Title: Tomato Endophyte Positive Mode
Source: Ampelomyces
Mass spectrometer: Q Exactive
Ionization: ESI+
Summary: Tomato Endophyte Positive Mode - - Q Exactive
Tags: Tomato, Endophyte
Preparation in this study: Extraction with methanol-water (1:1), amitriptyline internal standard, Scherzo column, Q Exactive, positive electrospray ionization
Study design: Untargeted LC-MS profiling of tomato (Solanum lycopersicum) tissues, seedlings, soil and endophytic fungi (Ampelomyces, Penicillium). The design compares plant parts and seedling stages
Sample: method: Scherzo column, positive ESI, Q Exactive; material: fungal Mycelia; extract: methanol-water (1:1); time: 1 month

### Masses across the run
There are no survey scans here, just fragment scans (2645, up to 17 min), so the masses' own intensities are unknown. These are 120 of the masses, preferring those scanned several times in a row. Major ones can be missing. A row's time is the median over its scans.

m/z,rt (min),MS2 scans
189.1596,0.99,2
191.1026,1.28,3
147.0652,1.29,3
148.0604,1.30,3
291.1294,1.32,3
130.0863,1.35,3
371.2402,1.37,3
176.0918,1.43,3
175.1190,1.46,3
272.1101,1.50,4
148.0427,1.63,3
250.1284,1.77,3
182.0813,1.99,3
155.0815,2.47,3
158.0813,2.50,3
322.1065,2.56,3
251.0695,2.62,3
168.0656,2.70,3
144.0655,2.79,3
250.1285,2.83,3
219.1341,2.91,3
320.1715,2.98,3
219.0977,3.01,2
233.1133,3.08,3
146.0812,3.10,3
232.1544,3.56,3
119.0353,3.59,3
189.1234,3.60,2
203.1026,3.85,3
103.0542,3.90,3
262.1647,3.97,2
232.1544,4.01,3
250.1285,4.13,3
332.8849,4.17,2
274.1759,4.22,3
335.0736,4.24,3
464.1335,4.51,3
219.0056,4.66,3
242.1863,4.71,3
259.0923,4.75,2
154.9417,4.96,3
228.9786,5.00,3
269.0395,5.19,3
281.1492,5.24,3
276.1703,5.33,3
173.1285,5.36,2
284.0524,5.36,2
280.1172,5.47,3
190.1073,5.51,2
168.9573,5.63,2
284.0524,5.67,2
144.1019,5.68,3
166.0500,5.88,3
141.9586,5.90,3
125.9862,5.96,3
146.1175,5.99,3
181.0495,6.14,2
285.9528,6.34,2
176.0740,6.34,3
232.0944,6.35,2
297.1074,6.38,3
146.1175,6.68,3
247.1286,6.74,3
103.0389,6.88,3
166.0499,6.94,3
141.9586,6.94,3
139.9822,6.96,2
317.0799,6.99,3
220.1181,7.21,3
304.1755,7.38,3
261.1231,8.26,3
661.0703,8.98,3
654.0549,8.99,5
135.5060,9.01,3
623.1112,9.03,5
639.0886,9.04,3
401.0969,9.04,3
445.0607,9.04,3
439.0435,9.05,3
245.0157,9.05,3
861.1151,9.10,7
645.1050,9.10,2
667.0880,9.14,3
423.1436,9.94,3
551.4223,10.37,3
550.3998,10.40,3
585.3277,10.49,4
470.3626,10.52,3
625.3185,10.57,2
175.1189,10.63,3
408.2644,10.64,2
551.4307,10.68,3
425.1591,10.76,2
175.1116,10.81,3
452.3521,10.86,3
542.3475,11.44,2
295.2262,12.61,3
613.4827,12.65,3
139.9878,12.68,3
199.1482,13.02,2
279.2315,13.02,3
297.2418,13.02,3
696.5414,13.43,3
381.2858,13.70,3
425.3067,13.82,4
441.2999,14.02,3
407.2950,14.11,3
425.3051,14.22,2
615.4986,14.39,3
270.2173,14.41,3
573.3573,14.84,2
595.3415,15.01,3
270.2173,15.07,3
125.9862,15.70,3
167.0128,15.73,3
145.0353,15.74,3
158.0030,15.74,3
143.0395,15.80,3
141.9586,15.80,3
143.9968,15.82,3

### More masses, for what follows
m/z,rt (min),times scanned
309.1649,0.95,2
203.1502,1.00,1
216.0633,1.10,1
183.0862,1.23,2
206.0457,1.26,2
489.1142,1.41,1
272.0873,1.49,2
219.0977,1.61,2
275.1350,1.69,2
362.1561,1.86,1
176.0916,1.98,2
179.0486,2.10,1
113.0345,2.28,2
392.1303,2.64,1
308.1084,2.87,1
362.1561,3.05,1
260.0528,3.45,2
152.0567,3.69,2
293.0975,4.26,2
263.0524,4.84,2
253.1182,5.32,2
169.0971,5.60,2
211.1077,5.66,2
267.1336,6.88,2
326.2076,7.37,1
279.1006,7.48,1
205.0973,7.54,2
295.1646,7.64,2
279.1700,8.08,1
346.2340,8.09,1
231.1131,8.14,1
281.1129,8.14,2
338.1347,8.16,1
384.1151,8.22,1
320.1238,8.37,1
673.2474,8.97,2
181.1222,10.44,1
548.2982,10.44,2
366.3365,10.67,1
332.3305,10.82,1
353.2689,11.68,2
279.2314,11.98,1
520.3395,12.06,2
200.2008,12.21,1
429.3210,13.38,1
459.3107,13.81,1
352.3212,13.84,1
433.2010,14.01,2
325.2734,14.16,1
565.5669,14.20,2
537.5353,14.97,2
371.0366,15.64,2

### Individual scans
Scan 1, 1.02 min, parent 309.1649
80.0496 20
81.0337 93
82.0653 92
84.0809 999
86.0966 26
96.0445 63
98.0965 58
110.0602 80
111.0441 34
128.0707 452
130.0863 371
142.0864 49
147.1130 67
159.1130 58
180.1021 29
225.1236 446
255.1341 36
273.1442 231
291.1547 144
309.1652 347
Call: fructosyl-lysine, C12H24N2O7, [M+H]+, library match (level 2). SMILES NC(CCCCNCC(=O)C(O)C(O)C(O)CO)C(=O)O. (Carboxylic acids and derivatives).
Assigned peaks: m/z 80.0496 C5H6N+ | m/z 81.0337 C5H5O+ | m/z 82.0653 C5H8N+ | m/z 84.0809 C5H10N+ | m/z 86.0966 C5H12N+ | m/z 96.0445 C5H6NO+ | m/z 98.0965 C6H12N+ | m/z 110.0602 C6H8NO+ | m/z 111.0441 C6H7O2+ | m/z 128.0707 C6H10NO2+ (C6H15NO5 lost) | m/z 130.0863 C6H12NO2+ (piece *CCCCC(N)C(=O)O) | m/z 147.1130 C6H15N2O2+ (piece *NCCCCC(N)C(=O)O) | m/z 159.1130 C7H15N2O2+ (piece *CNCCCCC(N)C(=O)O) | m/z 180.1021 C10H14NO2+ | m/z 225.1236 C11H17N2O3+ | m/z 255.1341 C12H19N2O4+ (3 H2O lost) | m/z 273.1442 C12H21N2O5+ (2 H2O lost) | m/z 291.1547 C12H23N2O6+ (H2O lost) | m/z 309.1652 precursor

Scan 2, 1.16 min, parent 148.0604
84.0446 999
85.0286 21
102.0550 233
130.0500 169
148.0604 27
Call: Best structure, with high confidence: glutamic acid, NC(CCC(=O)O)C(=O)O (C5H9NO4, [M+H]+). Estimated probability 0.94. Likely class: Carboxylic acids and derivatives.
Candidates for C5H9NO4 [M+H]+, with the chance of each: glutamic acid, NC(CCC(=O)O)C(=O)O 94% | none of these 6%
Assigned peaks: m/z 84.0446 C4H6NO+ (CH2O2 + H2O lost) | m/z 102.0550 C4H8NO2+ (CH2O2 lost) | m/z 130.0500 C5H8NO3+ (H2O lost) | m/z 148.0604 precursor

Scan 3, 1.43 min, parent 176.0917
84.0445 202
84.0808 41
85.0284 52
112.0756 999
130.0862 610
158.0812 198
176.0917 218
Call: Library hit: CCNC(CCC(=O)O)C(=O)O; C7H13NO4; [M+H]+. Isomers are not excluded.
Assigned peaks: m/z 84.0445 C4H6NO+ (C3H8O3 lost) | m/z 84.0808 C5H10N+ (C2H4O4 lost) | m/z 85.0284 C4H5O2+ (C3H9NO2 lost) | m/z 112.0756 C6H10NO+ (CH2O2 + H2O lost) | m/z 130.0862 C6H12NO2+ (CH2O2 lost) | m/z 158.0812 C7H12NO3+ (H2O lost) | m/z 176.0917 precursor

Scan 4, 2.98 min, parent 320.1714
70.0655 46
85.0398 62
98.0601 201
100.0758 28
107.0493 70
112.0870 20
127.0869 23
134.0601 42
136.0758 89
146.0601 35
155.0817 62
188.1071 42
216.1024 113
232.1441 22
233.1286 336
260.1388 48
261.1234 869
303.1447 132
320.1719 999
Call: [M+H]+ of C15H21N5O3; probably N=C(N)NCCCC1NC(=O)C(Cc2ccc(O)cc2)NC1=O or a near isomer. Estimated probability 0.71. Likely class: Carboxylic acids and derivatives.
Assigned peaks: m/z 70.0655 C4H8N+ | m/z 85.0398 C3H5N2O+ | m/z 98.0601 C5H8NO+ | m/z 107.0493 C7H7O+ | m/z 134.0601 C8H8NO+ (C7H14N4O2 lost) | m/z 136.0758 C8H10NO+ (C7H12N4O2 lost) | m/z 146.0601 C9H8NO+ (C6H14N4O2 lost) | m/z 155.0817 C7H11N2O2+ (C8H11N3O lost) | m/z 188.1071 C12H14NO+ (C3H8N4O2 lost) | m/z 216.1024 C13H14NO2+ (C2H8N4O lost) | m/z 233.1286 C13H17N2O2+ (C2H5N3O lost) | m/z 260.1388 C14H18N3O2+ (CH4N2O lost) | m/z 261.1234 C14H17N2O3+ (CH5N3 lost) | m/z 303.1447 C15H19N4O3+ (NH3 lost) | m/z 320.1719 precursor

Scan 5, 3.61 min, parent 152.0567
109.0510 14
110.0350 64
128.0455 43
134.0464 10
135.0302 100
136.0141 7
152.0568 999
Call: guanine, C5H5N5O, [M+H]+, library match (level 2). SMILES Nc1nc(=O)c2[nH]cnc2[nH]1 Regioisomers cannot be ruled out by MS2.
Assigned peaks: m/z 109.0510 C4H5N4+ (HNCO lost) | m/z 110.0350 C4H4N3O+ (CH2N2 lost) | m/z 134.0464 C5H4N5+ (H2O lost) | m/z 135.0302 C5H3N4O+ (NH3 lost) | m/z 152.0568 precursor

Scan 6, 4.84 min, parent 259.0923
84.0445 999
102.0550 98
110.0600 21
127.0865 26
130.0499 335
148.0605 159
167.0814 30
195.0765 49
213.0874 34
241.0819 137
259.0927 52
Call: Tentatively Glu-glu, NC(CCC(=O)O)C(=O)NC(CCC(=O)O)C(=O)O or a related isomer (C10H16N2O7, [M+H-H2O]+). Estimated probability 0.52. Likely class: Carboxylic acids and derivatives.
Candidates, with the chance of each: Glu-glu, NC(CCC(=O)O)C(=O)NC(CCC(=O)O)C(=O)O as [M+H-H2O]+ 36% | PyroGlu-Glu, O=C(O)CCC(NC(=O)C1CCC(=O)N1)C(=O)O as [M+H]+ 17% | .gamma.-Glutamyl-L-glutamic Acid, NC(CCC(=O)NC(CCC(=O)O)C(=O)O)C(=O)O as [M+H-H2O]+ 8% | none of these 39%
Assigned peaks: m/z 84.0445 C4H6NO+ (C6H9NO5 lost) | m/z 102.0550 C4H8NO2+ (C6H7NO4 lost) | m/z 130.0499 C5H8NO3+ (C5H7NO3 lost) | m/z 148.0605 C5H10NO4+ (C5H5NO2 lost) | m/z 195.0765 C9H11N2O3+ (CH2O2 + H2O lost) | m/z 241.0819 C10H13N2O5+ (H2O lost) | m/z 259.0927 precursor

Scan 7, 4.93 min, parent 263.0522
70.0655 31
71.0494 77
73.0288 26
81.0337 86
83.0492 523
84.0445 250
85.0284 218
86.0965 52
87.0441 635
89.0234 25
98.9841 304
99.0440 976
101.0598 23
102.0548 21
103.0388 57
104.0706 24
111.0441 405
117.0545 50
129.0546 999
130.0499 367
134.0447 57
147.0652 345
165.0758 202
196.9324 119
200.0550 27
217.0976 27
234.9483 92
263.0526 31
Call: Tentatively Sorbitol-6-phosphate, O=P(O)(O)OCC(O)C(O)C(O)C(O)CO or a related isomer (C6H15O9P, [M+H]+). Estimated probability 0.52.
Candidates for C6H15O9P [M+H]+, with the chance of each: Sorbitol-6-phosphate, O=P(O)(O)OCC(O)C(O)C(O)C(O)CO 43% | O=P(O)(O)OC(CO)C(O)C(O)C(O)CO 13% | glucitol 3-phosphate, O=P(O)(O)OC(C(O)CO)C(O)C(O)CO 3% | none of these 41%
Assigned peaks: m/z 71.0494 C4H7O+ | m/z 81.0337 C5H5O+ | m/z 83.0492 C5H7O+ | m/z 85.0284 C4H5O2+ | m/z 87.0441 C4H7O2+ | m/z 98.9841 H4O4P+ (C6H12O5 lost) | m/z 99.0440 C5H7O2+ | m/z 103.0388 C4H7O3+ | m/z 111.0441 C6H7O2+ | m/z 117.0545 C5H9O3+ | m/z 129.0546 C6H9O3+ | m/z 165.0758 C6H13O5+ (H3PO4 lost) | m/z 263.0526 precursor

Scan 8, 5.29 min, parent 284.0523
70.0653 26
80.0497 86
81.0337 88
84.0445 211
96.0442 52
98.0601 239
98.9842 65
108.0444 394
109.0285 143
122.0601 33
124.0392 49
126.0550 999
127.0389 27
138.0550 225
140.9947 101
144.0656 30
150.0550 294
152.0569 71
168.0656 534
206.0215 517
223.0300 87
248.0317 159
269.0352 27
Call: [M+H-H2O]+ of C8H16NO9P, probably N-Acetyl-D-Glucosamine 6-Phosphate, CC(=O)NC1C(O)OC(COP(=O)(O)O)C(O)C1O. Estimated probability 0.77.
Candidates for C8H16NO9P [M+H-H2O]+, with the chance of each: N-Acetyl-D-Glucosamine 6-Phosphate, CC(=O)NC1C(O)OC(COP(=O)(O)O)C(O)C1O 77% | none of these 23%
Assigned peaks: m/z 80.0497 C5H6N+ | m/z 81.0337 C5H5O+ | m/z 84.0445 C4H6NO+ | m/z 96.0442 C5H6NO+ (C3H9O7P lost) | m/z 98.0601 C5H8NO+ (C3H7O7P lost) | m/z 98.9842 H4O4P+ (C8H11NO4 lost) | m/z 108.0444 C6H6NO+ | m/z 109.0285 C6H5O2+ | m/z 124.0392 C6H6NO2+ | m/z 126.0550 C6H8NO2+ (C2H7O6P lost) | m/z 138.0550 C7H8NO2+ | m/z 140.9947 C2H6O5P+ (C6H9NO3 lost) | m/z 150.0550 C8H8NO2+ | m/z 206.0215 C6H9NO5P+ (C2H6O3 lost) | m/z 248.0317 C8H11NO6P+ (2 H2O lost)

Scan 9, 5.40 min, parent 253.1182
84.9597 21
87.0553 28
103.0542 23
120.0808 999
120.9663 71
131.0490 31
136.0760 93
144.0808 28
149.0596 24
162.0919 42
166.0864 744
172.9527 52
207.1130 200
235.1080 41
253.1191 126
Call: [M+H]+ of C12H16N2O4: Ser-phe, NC(CO)C(=O)NC(Cc1ccccc1)C(=O)O, or an isomer much like it. Estimated probability 0.91. Likely class: Carboxylic acids and derivatives.
Assigned peaks: m/z 120.0808 C8H10N+ (C4H7NO4 lost) | m/z 136.0760 C8H10NO+ (C4H7NO3 lost) | m/z 162.0919 C10H12NO+ (C2H5NO3 lost) | m/z 166.0864 C9H12NO2+ (C3H5NO2 lost) | m/z 207.1130 C11H15N2O2+ (CH2O2 lost) | m/z 235.1080 C12H15N2O3+ (H2O lost) | m/z 253.1191 precursor

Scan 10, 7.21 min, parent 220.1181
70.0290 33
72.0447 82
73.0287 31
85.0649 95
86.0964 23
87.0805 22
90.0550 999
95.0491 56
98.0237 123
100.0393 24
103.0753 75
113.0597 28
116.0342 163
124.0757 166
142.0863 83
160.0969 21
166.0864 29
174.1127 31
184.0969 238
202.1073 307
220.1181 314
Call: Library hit: pantothenic acid; C9H17NO5; [M+H]+; CC(C)(CO)C(O)C(=O)NCCC(=O)O. Compound class: Organic oxygen compounds / Organooxygen compounds.
Assigned peaks: m/z 70.0290 C3H4NO+ (C6H14O4 lost) | m/z 72.0447 C3H6NO+ (C6H12O4 lost) | m/z 73.0287 C3H5O2+ (C6H13NO3 lost) | m/z 85.0649 C5H9O+ (C4H9NO4 lost) | m/z 86.0964 C5H12N+ (C4H6O5 lost) | m/z 87.0805 C5H11O+ (C4H7NO4 lost) | m/z 90.0550 C3H8NO2+ (C6H10O3 lost) | m/z 95.0491 C6H7O+ | m/z 98.0237 C4H4NO2+ | m/z 100.0393 C4H6NO2+ (C5H12O3 lost) | m/z 103.0753 C5H11O2+ (piece *C(O)C(C)(C)CO) | m/z 113.0597 C6H9O2+ (C3H9NO3 lost) | m/z 116.0342 C4H6NO3+ (piece *C(=O)NCCC(=O)O) | m/z 124.0757 C7H10NO+ | m/z 142.0863 C7H12NO2+ (C2H6O3 lost) | m/z 160.0969 C7H14NO3+ (piece *CNC(=O)C(O)C(C)(C)CO) | m/z 166.0864 C9H12NO2+ (3 H2O lost) | m/z 174.1127 C8H16NO3+ (CH2O2 lost) | m/z 184.0969 C9H14NO3+ (2 H2O lost) | m/z 202.1073 C9H16NO4+ (H2O lost) | m/z 220.1181 precursor

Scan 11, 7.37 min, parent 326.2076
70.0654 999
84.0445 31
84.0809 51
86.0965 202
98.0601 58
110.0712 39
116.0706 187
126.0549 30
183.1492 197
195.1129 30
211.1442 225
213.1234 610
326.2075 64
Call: Tentatively Ile-Pro-Pro, CCC(C)C(N)C(=O)N1CCCC1C(=O)N1CCCC1C(=O)O or a related isomer (C16H27N3O4, [M+H]+). Estimated probability 0.57. Likely class: Polypeptides.
Assigned peaks: m/z 70.0654 C4H8N+ | m/z 84.0809 C5H10N+ | m/z 86.0965 C5H12N+ | m/z 98.0601 C5H8NO+ | m/z 116.0706 C5H10NO2+ | m/z 183.1492 C10H19N2O+ (C6H9NO3 lost) | m/z 211.1442 C11H19N2O2+ (C5H9NO2 lost) | m/z 213.1234 C10H17N2O3+ (C6H11NO lost) | m/z 326.2075 precursor

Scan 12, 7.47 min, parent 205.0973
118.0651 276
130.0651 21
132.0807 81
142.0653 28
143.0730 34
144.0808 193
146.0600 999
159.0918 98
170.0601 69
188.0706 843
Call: C11H12N2O2, seen as [M+H]+. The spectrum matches Tryptophan, NC(Cc1c[nH]c2ccccc12)C(=O)O (MSI level 2). Ambiguous: O=C(O)CNCc1c[nH]c2ccccc12 fits too.
Assigned peaks: m/z 118.0651 C8H8N+ (C3H5NO2 lost) | m/z 130.0651 C9H8N+ (C2H5NO2 lost) | m/z 132.0807 C9H10N+ (C2H3NO2 lost) | m/z 142.0653 C10H8N+ (CH5NO2 lost) | m/z 144.0808 C10H10N+ (CH3NO2 lost) | m/z 146.0600 C9H8NO+ (C2H5NO lost) | m/z 159.0918 C10H11N2+ (CH2O2 lost) | m/z 170.0601 C11H8NO+ (H2O + NH3 lost) | m/z 188.0706 C11H10NO2+ (NH3 lost)

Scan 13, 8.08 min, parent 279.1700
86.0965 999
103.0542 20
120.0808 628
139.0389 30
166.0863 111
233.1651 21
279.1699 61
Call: Tentatively H-Leu-Phe-OH, CC(C)CC(N)C(=O)NC(Cc1ccccc1)C(=O)O or a related isomer (C15H22N2O3, [M+H]+). Estimated probability 0.53. Likely class: Carboxylic acids and derivatives.
Assigned peaks: m/z 86.0965 C5H12N+ (C10H11NO3 lost) | m/z 120.0808 C8H10N+ (C7H13NO3 lost) | m/z 166.0863 C9H12NO2+ (C6H11NO lost) | m/z 279.1699 precursor

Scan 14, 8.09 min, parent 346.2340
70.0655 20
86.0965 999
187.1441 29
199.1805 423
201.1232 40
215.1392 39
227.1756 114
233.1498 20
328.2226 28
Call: Tentatively Leu-Leu-Thr, CC(C)CC(N)C(=O)NC(CC(C)C)C(=O)NC(C(=O)O)C(C)O or a related isomer (C16H31N3O5, [M+H]+). Estimated probability 0.50. Likely class: Polypeptides.
Assigned peaks: m/z 86.0965 C5H12N+ | m/z 199.1805 C11H23N2O+ (C5H9NO4 lost) | m/z 201.1232 C9H17N2O3+ (C7H15NO2 lost) | m/z 227.1756 C12H23N2O2+ (C4H9NO3 lost)

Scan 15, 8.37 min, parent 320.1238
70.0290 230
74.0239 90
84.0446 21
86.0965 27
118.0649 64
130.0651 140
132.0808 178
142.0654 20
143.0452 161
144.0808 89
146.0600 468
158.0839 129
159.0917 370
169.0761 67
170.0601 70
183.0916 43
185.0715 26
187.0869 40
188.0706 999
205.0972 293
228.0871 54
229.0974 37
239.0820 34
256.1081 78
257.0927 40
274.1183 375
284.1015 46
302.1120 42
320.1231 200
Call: Tentatively NC(CC(=O)NC(Cc1c[nH]c2ccccc12)C(=O)O)C(=O)O or a related isomer (C15H17N3O5, [M+H]+). Estimated probability 0.52. Likely class: Carboxylic acids and derivatives.
Candidates for C15H17N3O5 [M+H]+, with the chance of each: NC(CC(=O)NC(Cc1c[nH]c2ccccc12)C(=O)O)C(=O)O 40% | aspartyltryptophan, NC(CC(=O)O)C(=O)NC(Cc1c[nH]c2ccccc12)C(=O)O 21% | none of these 39%
Assigned peaks: m/z 70.0290 C3H4NO+ | m/z 74.0239 C2H4NO2+ | m/z 118.0649 C8H8N+ | m/z 130.0651 C9H8N+ (C6H10N2O5 lost) | m/z 132.0808 C9H10N+ (C6H8N2O5 lost) | m/z 143.0452 C5H7N2O3+ (C10H11NO2 lost) | m/z 144.0808 C10H10N+ (C5H8N2O5 lost) | m/z 146.0600 C9H8NO+ (C6H10N2O4 lost) | m/z 158.0839 C10H10N2+• | m/z 159.0917 C10H11N2+ (C5H7NO5 lost) | m/z 169.0761 C11H9N2+ (C4H9NO5 lost) | m/z 170.0601 C11H8NO+ (C4H10N2O4 lost) | m/z 183.0916 C12H11N2+ (C3H7NO5 lost) | m/z 187.0869 C11H11N2O+ (C4H7NO4 lost) | m/z 188.0706 C11H10NO2+ (C4H8N2O3 lost) | m/z 205.0972 C11H13N2O2+ (C4H5NO3 lost) | m/z 228.0871 C10H14NO5+ (C5H4N2 lost) | m/z 256.1081 C14H14N3O2+ (CH2O2 + H2O lost) | m/z 257.0927 C14H13N2O3+ (CH5NO2 lost) | m/z 274.1183 C14H16N3O3+ (CH2O2 lost) | m/z 320.1231 precursor

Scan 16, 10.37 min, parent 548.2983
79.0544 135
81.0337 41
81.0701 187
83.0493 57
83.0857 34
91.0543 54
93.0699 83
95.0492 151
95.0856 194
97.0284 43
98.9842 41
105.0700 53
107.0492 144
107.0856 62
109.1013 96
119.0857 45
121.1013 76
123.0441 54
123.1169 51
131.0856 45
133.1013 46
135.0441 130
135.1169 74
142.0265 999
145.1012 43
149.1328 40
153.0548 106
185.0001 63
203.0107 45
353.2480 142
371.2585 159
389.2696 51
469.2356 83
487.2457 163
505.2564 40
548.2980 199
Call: [M+H]+ of C26H46NO9P, probably AKML D, CC1CCCC=CCCCCCCCCC(O)C(O)C2OC2C(OP(=O)(O)OCCN)CC=CC(=O)O1. Estimated probability 0.73.
Candidates for C26H46NO9P [M+H]+, with the chance of each: AKML D, CC1CCCC=CCCCCCCCCC(O)C(O)C2OC2C(OP(=O)(O)OCCN)CC=CC(=O)O1 73% | none of these 27%
Assigned peaks: m/z 79.0544 C6H7+ | m/z 81.0337 C5H5O+ | m/z 81.0701 C6H9+ | m/z 83.0493 C5H7O+ | m/z 91.0543 C7H7+ | m/z 93.0699 C7H9+ | m/z 95.0492 C6H7O+ | m/z 95.0856 C7H11+ | m/z 97.0284 C5H5O2+ | m/z 98.9842 H4O4P+ | m/z 105.0700 C8H9+ | m/z 107.0492 C7H7O+ | m/z 107.0856 C8H11+ | m/z 109.1013 C8H13+ | m/z 119.0857 C9H11+ | m/z 121.1013 C9H13+ | m/z 123.0441 C7H7O2+ | m/z 123.1169 C9H15+ | m/z 131.0856 C10H11+ | m/z 133.1013 C10H13+ | m/z 135.0441 C8H7O2+ | m/z 135.1169 C10H15+ | m/z 142.0265 C2H9NO4P+ | m/z 145.1012 C11H13+ | m/z 149.1328 C11H17+ | m/z 153.0548 C8H9O3+ | m/z 185.0001 C7H6O4P+ | m/z 203.0107 C7H8O5P+ | m/z 353.2480 C24H33O2+ | m/z 371.2585 C24H35O3+ | m/z 389.2696 C24H37O4+ | m/z 469.2356 C24H38O7P+ | m/z 487.2457 C24H40O8P+ (C2H7NO lost) | m/z 505.2564 C24H42O9P+ (C2H5N lost) | m/z 548.2980 precursor

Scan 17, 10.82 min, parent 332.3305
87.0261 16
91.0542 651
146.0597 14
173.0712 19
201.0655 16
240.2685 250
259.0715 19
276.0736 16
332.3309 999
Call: [M]+ of C23H42N; probably Benzyl-dimethyl-tetradecylammonium, CCCCCCCCCCCCCC[N+](C)(C)Cc1ccccc1 or a near isomer. Estimated probability 0.83. Likely class: Benzene and substituted derivatives.
Candidates for C23H42N [M]+, with the chance of each: Benzyl-dimethyl-tetradecylammonium, CCCCCCCCCCCCCC[N+](C)(C)Cc1ccccc1 42% | benzyl-ethyl-methyl-tridecylazanium, CCCCCCCCCCCCC[N+](C)(CC)Cc1ccccc1 5% | none of these 53%
Assigned peaks: m/z 91.0542 C7H7+ | m/z 240.2685 C16H34N+ (C7H8 lost) | m/z 332.3309 precursor

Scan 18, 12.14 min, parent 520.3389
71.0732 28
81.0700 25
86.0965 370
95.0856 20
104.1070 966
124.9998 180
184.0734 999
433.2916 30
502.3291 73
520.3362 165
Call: [M+H]+ of LPC 18:2, C26H50NO7P (rule-based lipid annotation). The chain is known only by its carbons and double bonds.
Assigned peaks: m/z 86.0965 C5H12N+ | m/z 104.1070 C5H14NO+ | m/z 124.9998 C2H6O4P+ | m/z 184.0734 C5H15NO4P+ | m/z 502.3291 C26H49NO6P+ (H2O lost) | m/z 520.3362 precursor

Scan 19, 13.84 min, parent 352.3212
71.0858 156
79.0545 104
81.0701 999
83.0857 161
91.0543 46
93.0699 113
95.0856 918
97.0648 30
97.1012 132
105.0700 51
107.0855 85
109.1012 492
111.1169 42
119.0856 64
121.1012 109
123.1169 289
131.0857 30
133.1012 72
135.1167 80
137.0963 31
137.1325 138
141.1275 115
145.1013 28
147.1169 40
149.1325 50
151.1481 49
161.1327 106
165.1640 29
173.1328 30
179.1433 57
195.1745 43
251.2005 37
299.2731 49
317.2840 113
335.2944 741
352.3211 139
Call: Tentatively the lipid FA 22:3 (C22H38O2, [M+NH4]+). Estimated probability 0.55.
Assigned peaks: m/z 71.0858 C5H11+ | m/z 79.0545 C6H7+ | m/z 81.0701 C6H9+ | m/z 83.0857 C6H11+ | m/z 91.0543 C7H7+ | m/z 93.0699 C7H9+ | m/z 95.0856 C7H11+ | m/z 97.1012 C7H13+ | m/z 105.0700 C8H9+ | m/z 107.0855 C8H11+ | m/z 109.1012 C8H13+ | m/z 111.1169 C8H15+ | m/z 119.0856 C9H11+ | m/z 121.1012 C9H13+ | m/z 123.1169 C9H15+ | m/z 133.1012 C10H13+ | m/z 135.1167 C10H15+ | m/z 137.1325 C10H17+ | m/z 141.1275 C9H17O+ | m/z 149.1325 C11H17+ | m/z 151.1481 C11H19+ | m/z 161.1327 C12H17+ | m/z 179.1433 C12H19O+ (C10H23NO lost) | m/z 195.1745 C13H23O+ (C9H19NO lost) | m/z 299.2731 C22H35+ (2 H2O + NH3 lost) | m/z 317.2840 C22H37O+ (H2O + NH3 lost) | m/z 335.2944 C22H39O2+ (NH3 lost) | m/z 352.3211 precursor

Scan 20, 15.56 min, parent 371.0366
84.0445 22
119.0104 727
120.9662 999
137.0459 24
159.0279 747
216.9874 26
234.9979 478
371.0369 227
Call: [M+Na]+, C10H13N4O8P, O=P(O)(O)OCC1OC(n2cnc3c(O)ncnc32)C(O)C1O, Inosine-5'-monophosphate [level 2] A positional isomer or stereoisomer could give the same spectrum.
Assigned peaks: m/z 119.0104 C5H4NaO2+ | m/z 137.0459 C5H5N4O+ (piece *n1cnc2c(O)ncnc21) | m/z 216.9874 C5H7NaO6P+ (C5H6N4O2 lost) | m/z 371.0369 precursor

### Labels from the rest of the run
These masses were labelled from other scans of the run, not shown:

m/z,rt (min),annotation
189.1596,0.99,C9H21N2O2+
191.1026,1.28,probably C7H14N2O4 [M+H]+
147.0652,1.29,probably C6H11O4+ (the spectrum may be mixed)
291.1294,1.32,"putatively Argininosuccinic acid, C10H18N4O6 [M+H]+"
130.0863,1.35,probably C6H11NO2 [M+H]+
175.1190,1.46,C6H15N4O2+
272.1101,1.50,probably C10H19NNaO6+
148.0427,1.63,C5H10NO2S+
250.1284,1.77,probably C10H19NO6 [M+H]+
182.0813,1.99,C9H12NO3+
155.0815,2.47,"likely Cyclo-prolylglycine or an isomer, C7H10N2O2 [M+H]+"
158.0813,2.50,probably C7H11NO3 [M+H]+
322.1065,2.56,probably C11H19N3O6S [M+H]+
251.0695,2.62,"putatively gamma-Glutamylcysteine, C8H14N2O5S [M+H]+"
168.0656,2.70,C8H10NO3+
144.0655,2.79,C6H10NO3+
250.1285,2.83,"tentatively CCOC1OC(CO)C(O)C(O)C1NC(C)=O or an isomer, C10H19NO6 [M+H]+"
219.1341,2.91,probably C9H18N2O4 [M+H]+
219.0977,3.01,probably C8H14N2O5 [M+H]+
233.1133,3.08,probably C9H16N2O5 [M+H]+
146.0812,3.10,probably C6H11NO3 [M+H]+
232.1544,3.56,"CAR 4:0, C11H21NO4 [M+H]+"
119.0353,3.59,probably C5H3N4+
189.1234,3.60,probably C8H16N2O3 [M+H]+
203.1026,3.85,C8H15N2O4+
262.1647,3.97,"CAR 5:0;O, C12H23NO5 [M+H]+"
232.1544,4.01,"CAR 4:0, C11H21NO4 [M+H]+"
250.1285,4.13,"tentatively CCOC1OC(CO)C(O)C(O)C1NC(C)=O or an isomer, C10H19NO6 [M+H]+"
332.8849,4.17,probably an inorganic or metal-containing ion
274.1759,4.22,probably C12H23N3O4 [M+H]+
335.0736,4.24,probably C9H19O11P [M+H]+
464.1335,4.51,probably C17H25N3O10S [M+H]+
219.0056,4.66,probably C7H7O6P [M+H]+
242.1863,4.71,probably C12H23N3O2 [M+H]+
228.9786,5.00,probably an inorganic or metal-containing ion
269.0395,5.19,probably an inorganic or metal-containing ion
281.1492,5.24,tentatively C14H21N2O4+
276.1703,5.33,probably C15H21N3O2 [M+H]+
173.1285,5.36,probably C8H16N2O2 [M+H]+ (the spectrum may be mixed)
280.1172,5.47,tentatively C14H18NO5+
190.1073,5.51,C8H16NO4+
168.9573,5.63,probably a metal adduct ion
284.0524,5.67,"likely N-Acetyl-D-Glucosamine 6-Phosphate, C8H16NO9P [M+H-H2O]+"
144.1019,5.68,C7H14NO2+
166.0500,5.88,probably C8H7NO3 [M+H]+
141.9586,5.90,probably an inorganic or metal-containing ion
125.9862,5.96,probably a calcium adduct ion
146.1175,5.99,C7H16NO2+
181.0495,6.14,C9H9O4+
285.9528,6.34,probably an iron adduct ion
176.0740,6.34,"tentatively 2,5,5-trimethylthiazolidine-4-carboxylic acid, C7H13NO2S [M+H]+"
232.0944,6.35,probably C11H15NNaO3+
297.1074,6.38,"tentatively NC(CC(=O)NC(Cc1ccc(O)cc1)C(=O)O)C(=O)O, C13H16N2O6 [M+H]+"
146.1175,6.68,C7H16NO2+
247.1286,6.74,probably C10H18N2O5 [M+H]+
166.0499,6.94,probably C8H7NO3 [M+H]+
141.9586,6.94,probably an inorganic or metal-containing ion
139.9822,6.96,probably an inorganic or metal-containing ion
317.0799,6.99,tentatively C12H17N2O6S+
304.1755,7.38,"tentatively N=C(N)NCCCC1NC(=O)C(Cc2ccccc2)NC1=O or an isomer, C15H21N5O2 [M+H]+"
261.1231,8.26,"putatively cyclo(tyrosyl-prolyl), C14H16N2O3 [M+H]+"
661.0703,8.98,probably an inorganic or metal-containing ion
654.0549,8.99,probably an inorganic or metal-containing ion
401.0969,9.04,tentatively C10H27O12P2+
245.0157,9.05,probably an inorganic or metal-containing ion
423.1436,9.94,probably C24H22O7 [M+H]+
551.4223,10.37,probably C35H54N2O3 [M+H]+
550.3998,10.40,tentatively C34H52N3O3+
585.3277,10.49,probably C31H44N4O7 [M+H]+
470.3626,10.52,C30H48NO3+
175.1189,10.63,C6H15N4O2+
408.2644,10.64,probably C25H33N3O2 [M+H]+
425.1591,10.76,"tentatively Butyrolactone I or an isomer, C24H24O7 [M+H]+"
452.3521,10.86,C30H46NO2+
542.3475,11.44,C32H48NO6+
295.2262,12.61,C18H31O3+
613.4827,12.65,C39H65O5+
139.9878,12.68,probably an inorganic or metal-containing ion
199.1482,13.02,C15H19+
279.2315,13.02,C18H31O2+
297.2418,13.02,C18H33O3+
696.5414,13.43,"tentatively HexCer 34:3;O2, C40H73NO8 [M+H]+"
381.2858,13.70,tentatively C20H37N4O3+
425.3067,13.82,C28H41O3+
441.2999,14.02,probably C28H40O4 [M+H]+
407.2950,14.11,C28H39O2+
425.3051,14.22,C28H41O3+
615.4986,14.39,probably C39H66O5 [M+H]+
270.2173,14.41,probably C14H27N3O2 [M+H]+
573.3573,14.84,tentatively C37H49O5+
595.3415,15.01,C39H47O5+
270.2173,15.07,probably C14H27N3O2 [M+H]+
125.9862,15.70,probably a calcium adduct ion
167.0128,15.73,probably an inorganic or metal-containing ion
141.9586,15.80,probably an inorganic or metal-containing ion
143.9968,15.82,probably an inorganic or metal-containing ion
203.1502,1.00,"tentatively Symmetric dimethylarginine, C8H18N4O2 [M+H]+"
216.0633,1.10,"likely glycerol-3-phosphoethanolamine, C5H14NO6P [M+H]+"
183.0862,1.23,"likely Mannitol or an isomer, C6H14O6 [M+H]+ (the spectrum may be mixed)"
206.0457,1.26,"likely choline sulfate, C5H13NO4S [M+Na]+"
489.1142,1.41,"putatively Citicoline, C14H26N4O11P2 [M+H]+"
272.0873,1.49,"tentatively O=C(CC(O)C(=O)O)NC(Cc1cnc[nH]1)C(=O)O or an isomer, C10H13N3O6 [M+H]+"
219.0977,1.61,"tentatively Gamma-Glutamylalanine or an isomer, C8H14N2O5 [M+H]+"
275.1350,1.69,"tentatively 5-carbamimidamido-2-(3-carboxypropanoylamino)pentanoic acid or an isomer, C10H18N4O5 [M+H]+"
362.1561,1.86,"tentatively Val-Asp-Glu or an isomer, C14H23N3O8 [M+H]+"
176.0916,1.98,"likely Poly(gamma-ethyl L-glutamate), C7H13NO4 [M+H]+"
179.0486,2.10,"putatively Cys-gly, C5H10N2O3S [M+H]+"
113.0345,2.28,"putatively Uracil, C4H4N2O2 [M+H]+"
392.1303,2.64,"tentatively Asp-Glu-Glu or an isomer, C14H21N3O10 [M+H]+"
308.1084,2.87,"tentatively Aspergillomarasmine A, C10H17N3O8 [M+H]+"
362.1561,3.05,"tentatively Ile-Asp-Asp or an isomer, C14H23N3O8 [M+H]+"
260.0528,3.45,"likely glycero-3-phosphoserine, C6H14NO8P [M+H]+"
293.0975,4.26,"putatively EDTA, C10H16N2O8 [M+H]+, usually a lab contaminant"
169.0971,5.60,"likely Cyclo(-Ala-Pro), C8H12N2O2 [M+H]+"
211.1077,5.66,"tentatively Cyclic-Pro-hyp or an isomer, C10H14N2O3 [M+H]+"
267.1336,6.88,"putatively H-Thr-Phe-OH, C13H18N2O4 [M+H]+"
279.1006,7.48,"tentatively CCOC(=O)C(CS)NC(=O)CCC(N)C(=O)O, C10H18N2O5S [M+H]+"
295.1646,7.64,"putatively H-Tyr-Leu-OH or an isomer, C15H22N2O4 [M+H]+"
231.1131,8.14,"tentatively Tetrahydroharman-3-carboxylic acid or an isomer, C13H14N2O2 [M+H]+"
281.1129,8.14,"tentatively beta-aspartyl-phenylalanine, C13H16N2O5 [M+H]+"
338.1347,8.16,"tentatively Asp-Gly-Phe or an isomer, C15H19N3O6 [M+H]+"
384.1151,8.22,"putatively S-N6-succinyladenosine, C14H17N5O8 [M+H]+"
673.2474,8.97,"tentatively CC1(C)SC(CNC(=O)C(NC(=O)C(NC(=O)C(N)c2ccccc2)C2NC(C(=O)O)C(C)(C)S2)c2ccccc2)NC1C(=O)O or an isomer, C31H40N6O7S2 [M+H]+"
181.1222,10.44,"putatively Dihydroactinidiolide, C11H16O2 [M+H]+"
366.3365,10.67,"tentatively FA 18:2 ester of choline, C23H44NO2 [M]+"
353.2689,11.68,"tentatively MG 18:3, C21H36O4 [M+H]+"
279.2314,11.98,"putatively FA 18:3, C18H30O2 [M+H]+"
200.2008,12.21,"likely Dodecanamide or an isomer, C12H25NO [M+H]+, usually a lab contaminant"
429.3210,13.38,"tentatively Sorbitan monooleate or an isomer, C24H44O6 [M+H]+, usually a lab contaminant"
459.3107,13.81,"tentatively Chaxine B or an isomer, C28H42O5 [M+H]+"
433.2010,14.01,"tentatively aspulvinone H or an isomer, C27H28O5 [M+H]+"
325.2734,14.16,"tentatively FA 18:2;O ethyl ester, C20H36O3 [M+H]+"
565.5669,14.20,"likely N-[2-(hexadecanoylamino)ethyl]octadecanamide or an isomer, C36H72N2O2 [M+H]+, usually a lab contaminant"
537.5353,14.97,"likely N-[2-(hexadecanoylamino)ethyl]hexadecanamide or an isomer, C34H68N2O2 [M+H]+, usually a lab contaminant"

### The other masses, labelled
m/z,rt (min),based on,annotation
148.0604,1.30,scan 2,"glutamic acid, C5H9NO4 [M+H]+"
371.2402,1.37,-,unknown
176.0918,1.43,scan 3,"putatively CCNC(CCC(=O)O)C(=O)O, C7H13NO4 [M+H]+"
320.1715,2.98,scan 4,"likely N=C(N)NCCCC1NC(=O)C(Cc2ccc(O)cc2)NC1=O or an isomer, C15H21N5O3 [M+H]+"
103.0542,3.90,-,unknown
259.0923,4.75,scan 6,"tentatively Glu-glu or an isomer, C10H16N2O7 [M+H-H2O]+"
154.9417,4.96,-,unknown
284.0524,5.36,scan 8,"likely N-Acetyl-D-Glucosamine 6-Phosphate, C8H16NO9P [M+H-H2O]+"
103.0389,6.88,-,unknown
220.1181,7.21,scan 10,"putatively pantothenic acid, C9H17NO5 [M+H]+"
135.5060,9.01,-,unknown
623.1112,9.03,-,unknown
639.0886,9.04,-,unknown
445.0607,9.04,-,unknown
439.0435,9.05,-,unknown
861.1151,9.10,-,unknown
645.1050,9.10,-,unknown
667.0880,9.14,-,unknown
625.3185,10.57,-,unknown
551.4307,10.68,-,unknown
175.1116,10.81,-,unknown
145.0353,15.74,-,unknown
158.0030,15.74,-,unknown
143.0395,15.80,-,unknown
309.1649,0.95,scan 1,"putatively fructosyl-lysine, C12H24N2O7 [M+H]+"
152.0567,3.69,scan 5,"putatively guanine, C5H5N5O [M+H]+"
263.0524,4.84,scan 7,"tentatively Sorbitol-6-phosphate or an isomer, C6H15O9P [M+H]+"
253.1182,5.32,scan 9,"Ser-phe or an isomer, C12H16N2O4 [M+H]+"
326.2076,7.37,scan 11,"tentatively Ile-Pro-Pro or an isomer, C16H27N3O4 [M+H]+"
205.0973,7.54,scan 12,"putatively Tryptophan or an isomer, C11H12N2O2 [M+H]+"
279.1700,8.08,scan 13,"tentatively H-Leu-Phe-OH or an isomer, C15H22N2O3 [M+H]+"
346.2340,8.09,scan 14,"tentatively Leu-Leu-Thr or an isomer, C16H31N3O5 [M+H]+"
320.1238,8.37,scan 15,"tentatively NC(CC(=O)NC(Cc1c[nH]c2ccccc12)C(=O)O)C(=O)O or an isomer, C15H17N3O5 [M+H]+"
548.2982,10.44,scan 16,"likely AKML D, C26H46NO9P [M+H]+"
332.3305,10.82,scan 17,"likely Benzyl-dimethyl-tetradecylammonium or an isomer, C23H42N [M]+, usually a lab contaminant"
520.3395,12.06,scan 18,"LPC 18:2, C26H50NO7P [M+H]+"
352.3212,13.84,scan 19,"tentatively FA 22:3, C22H38O2 [M+NH4]+"
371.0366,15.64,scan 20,"putatively Inosine-5'-monophosphate, C10H13N4O8P [M+Na]+"

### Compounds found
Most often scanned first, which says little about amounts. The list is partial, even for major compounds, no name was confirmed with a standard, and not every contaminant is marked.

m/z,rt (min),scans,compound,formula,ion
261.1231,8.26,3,putatively cyclo(tyrosyl-prolyl),C14H16N2O3,[M+H]+
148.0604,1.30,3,glutamic acid,C5H9NO4,[M+H]+
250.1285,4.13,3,tentatively CCOC1OC(CO)C(O)C(O)C1NC(C)=O or an isomer,C10H19NO6,[M+H]+
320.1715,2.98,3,likely N=C(N)NCCCC1NC(=O)C(Cc2ccc(O)cc2)NC1=O or an isomer,C15H21N5O3,[M+H]+
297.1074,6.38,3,tentatively NC(CC(=O)NC(Cc1ccc(O)cc1)C(=O)O)C(=O)O,C13H16N2O6,[M+H]+
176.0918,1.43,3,putatively CCNC(CCC(=O)O)C(=O)O,C7H13NO4,[M+H]+
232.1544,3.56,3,CAR 4:0,C11H21NO4,[M+H]+
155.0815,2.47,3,likely Cyclo-prolylglycine or an isomer,C7H10N2O2,[M+H]+
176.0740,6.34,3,"tentatively 2,5,5-trimethylthiazolidine-4-carboxylic acid",C7H13NO2S,[M+H]+
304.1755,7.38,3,tentatively N=C(N)NCCCC1NC(=O)C(Cc2ccccc2)NC1=O or an isomer,C15H21N5O2,[M+H]+
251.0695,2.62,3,putatively gamma-Glutamylcysteine,C8H14N2O5S,[M+H]+
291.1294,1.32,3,putatively Argininosuccinic acid,C10H18N4O6,[M+H]+
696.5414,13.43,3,tentatively HexCer 34:3;O2,C40H73NO8,[M+H]+
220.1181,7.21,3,putatively pantothenic acid,C9H17NO5,[M+H]+
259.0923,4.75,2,tentatively Glu-glu or an isomer,C10H16N2O7,[M+H-H2O]+
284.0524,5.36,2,likely N-Acetyl-D-Glucosamine 6-Phosphate,C8H16NO9P,[M+H-H2O]+
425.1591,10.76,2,tentatively Butyrolactone I or an isomer,C24H24O7,[M+H]+
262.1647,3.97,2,CAR 5:0;O,C12H23NO5,[M+H]+
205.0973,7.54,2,putatively Tryptophan or an isomer,C11H12N2O2,[M+H]+
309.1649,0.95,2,putatively fructosyl-lysine,C12H24N2O7,[M+H]+
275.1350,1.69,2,tentatively 5-carbamimidamido-2-(3-carboxypropanoylamino)pentanoic acid or an isomer,C10H18N4O5,[M+H]+
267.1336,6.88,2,putatively H-Thr-Phe-OH,C13H18N2O4,[M+H]+
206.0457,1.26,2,likely choline sulfate,C5H13NO4S,[M+Na]+
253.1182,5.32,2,Ser-phe or an isomer,C12H16N2O4,[M+H]+
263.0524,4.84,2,tentatively Sorbitol-6-phosphate or an isomer,C6H15O9P,[M+H]+
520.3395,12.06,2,LPC 18:2,C26H50NO7P,[M+H]+
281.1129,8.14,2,tentatively beta-aspartyl-phenylalanine,C13H16N2O5,[M+H]+
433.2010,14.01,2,tentatively aspulvinone H or an isomer,C27H28O5,[M+H]+
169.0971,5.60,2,likely Cyclo(-Ala-Pro),C8H12N2O2,[M+H]+
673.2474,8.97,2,tentatively CC1(C)SC(CNC(=O)C(NC(=O)C(NC(=O)C(N)c2ccccc2)C2NC(C(=O)O)C(C)(C)S2)c2ccccc2)NC1C(=O)O or an isomer,C31H40N6O7S2,[M+H]+
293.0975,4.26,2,"putatively EDTA, usually a lab contaminant",C10H16N2O8,[M+H]+
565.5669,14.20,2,"likely N-[2-(hexadecanoylamino)ethyl]octadecanamide or an isomer, usually a lab contaminant",C36H72N2O2,[M+H]+
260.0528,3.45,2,likely glycero-3-phosphoserine,C6H14NO8P,[M+H]+
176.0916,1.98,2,likely Poly(gamma-ethyl L-glutamate),C7H13NO4,[M+H]+
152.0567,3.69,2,putatively guanine,C5H5N5O,[M+H]+
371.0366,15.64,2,putatively Inosine-5'-monophosphate,C10H13N4O8P,[M+Na]+
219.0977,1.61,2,tentatively Gamma-Glutamylalanine or an isomer,C8H14N2O5,[M+H]+
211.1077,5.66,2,tentatively Cyclic-Pro-hyp or an isomer,C10H14N2O3,[M+H]+
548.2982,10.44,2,likely AKML D,C26H46NO9P,[M+H]+
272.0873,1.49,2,tentatively O=C(CC(O)C(=O)O)NC(Cc1cnc[nH]1)C(=O)O or an isomer,C10H13N3O6,[M+H]+
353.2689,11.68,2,tentatively MG 18:3,C21H36O4,[M+H]+
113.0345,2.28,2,putatively Uracil,C4H4N2O2,[M+H]+
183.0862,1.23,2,likely Mannitol or an isomer (the spectrum may be mixed),C6H14O6,[M+H]+
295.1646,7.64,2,putatively H-Tyr-Leu-OH or an isomer,C15H22N2O4,[M+H]+
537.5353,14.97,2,"likely N-[2-(hexadecanoylamino)ethyl]hexadecanamide or an isomer, usually a lab contaminant",C34H68N2O2,[M+H]+
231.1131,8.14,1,tentatively Tetrahydroharman-3-carboxylic acid or an isomer,C13H14N2O2,[M+H]+
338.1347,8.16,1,tentatively Asp-Gly-Phe or an isomer,C15H19N3O6,[M+H]+
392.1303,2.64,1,tentatively Asp-Glu-Glu or an isomer,C14H21N3O10,[M+H]+
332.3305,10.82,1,"likely Benzyl-dimethyl-tetradecylammonium or an isomer, usually a lab contaminant",C23H42N,[M]+
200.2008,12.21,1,"likely Dodecanamide or an isomer, usually a lab contaminant",C12H25NO,[M+H]+
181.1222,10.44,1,putatively Dihydroactinidiolide,C11H16O2,[M+H]+
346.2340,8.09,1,tentatively Leu-Leu-Thr or an isomer,C16H31N3O5,[M+H]+
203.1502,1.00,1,tentatively Symmetric dimethylarginine,C8H18N4O2,[M+H]+
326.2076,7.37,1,tentatively Ile-Pro-Pro or an isomer,C16H27N3O4,[M+H]+
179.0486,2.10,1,putatively Cys-gly,C5H10N2O3S,[M+H]+
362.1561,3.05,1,tentatively Ile-Asp-Asp or an isomer,C14H23N3O8,[M+H]+
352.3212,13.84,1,tentatively FA 22:3,C22H38O2,[M+NH4]+
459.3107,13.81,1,tentatively Chaxine B or an isomer,C28H42O5,[M+H]+
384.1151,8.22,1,putatively S-N6-succinyladenosine,C14H17N5O8,[M+H]+
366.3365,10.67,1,tentatively FA 18:2 ester of choline,C23H44NO2,[M]+
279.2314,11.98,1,putatively FA 18:3,C18H30O2,[M+H]+
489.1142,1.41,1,putatively Citicoline,C14H26N4O11P2,[M+H]+
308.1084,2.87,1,tentatively Aspergillomarasmine A,C10H17N3O8,[M+H]+
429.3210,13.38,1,"tentatively Sorbitan monooleate or an isomer, usually a lab contaminant",C24H44O6,[M+H]+
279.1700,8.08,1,tentatively H-Leu-Phe-OH or an isomer,C15H22N2O3,[M+H]+
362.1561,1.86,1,tentatively Val-Asp-Glu or an isomer,C14H23N3O8,[M+H]+
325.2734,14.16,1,tentatively FA 18:2;O ethyl ester,C20H36O3,[M+H]+
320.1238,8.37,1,tentatively NC(CC(=O)NC(Cc1c[nH]c2ccccc12)C(=O)O)C(=O)O or an isomer,C15H17N3O5,[M+H]+
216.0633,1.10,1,likely glycerol-3-phosphoethanolamine,C5H14NO6P,[M+H]+
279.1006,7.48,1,tentatively CCOC(=O)C(CS)NC(=O)CCC(N)C(=O)O,C10H18N2O5S,[M+H]+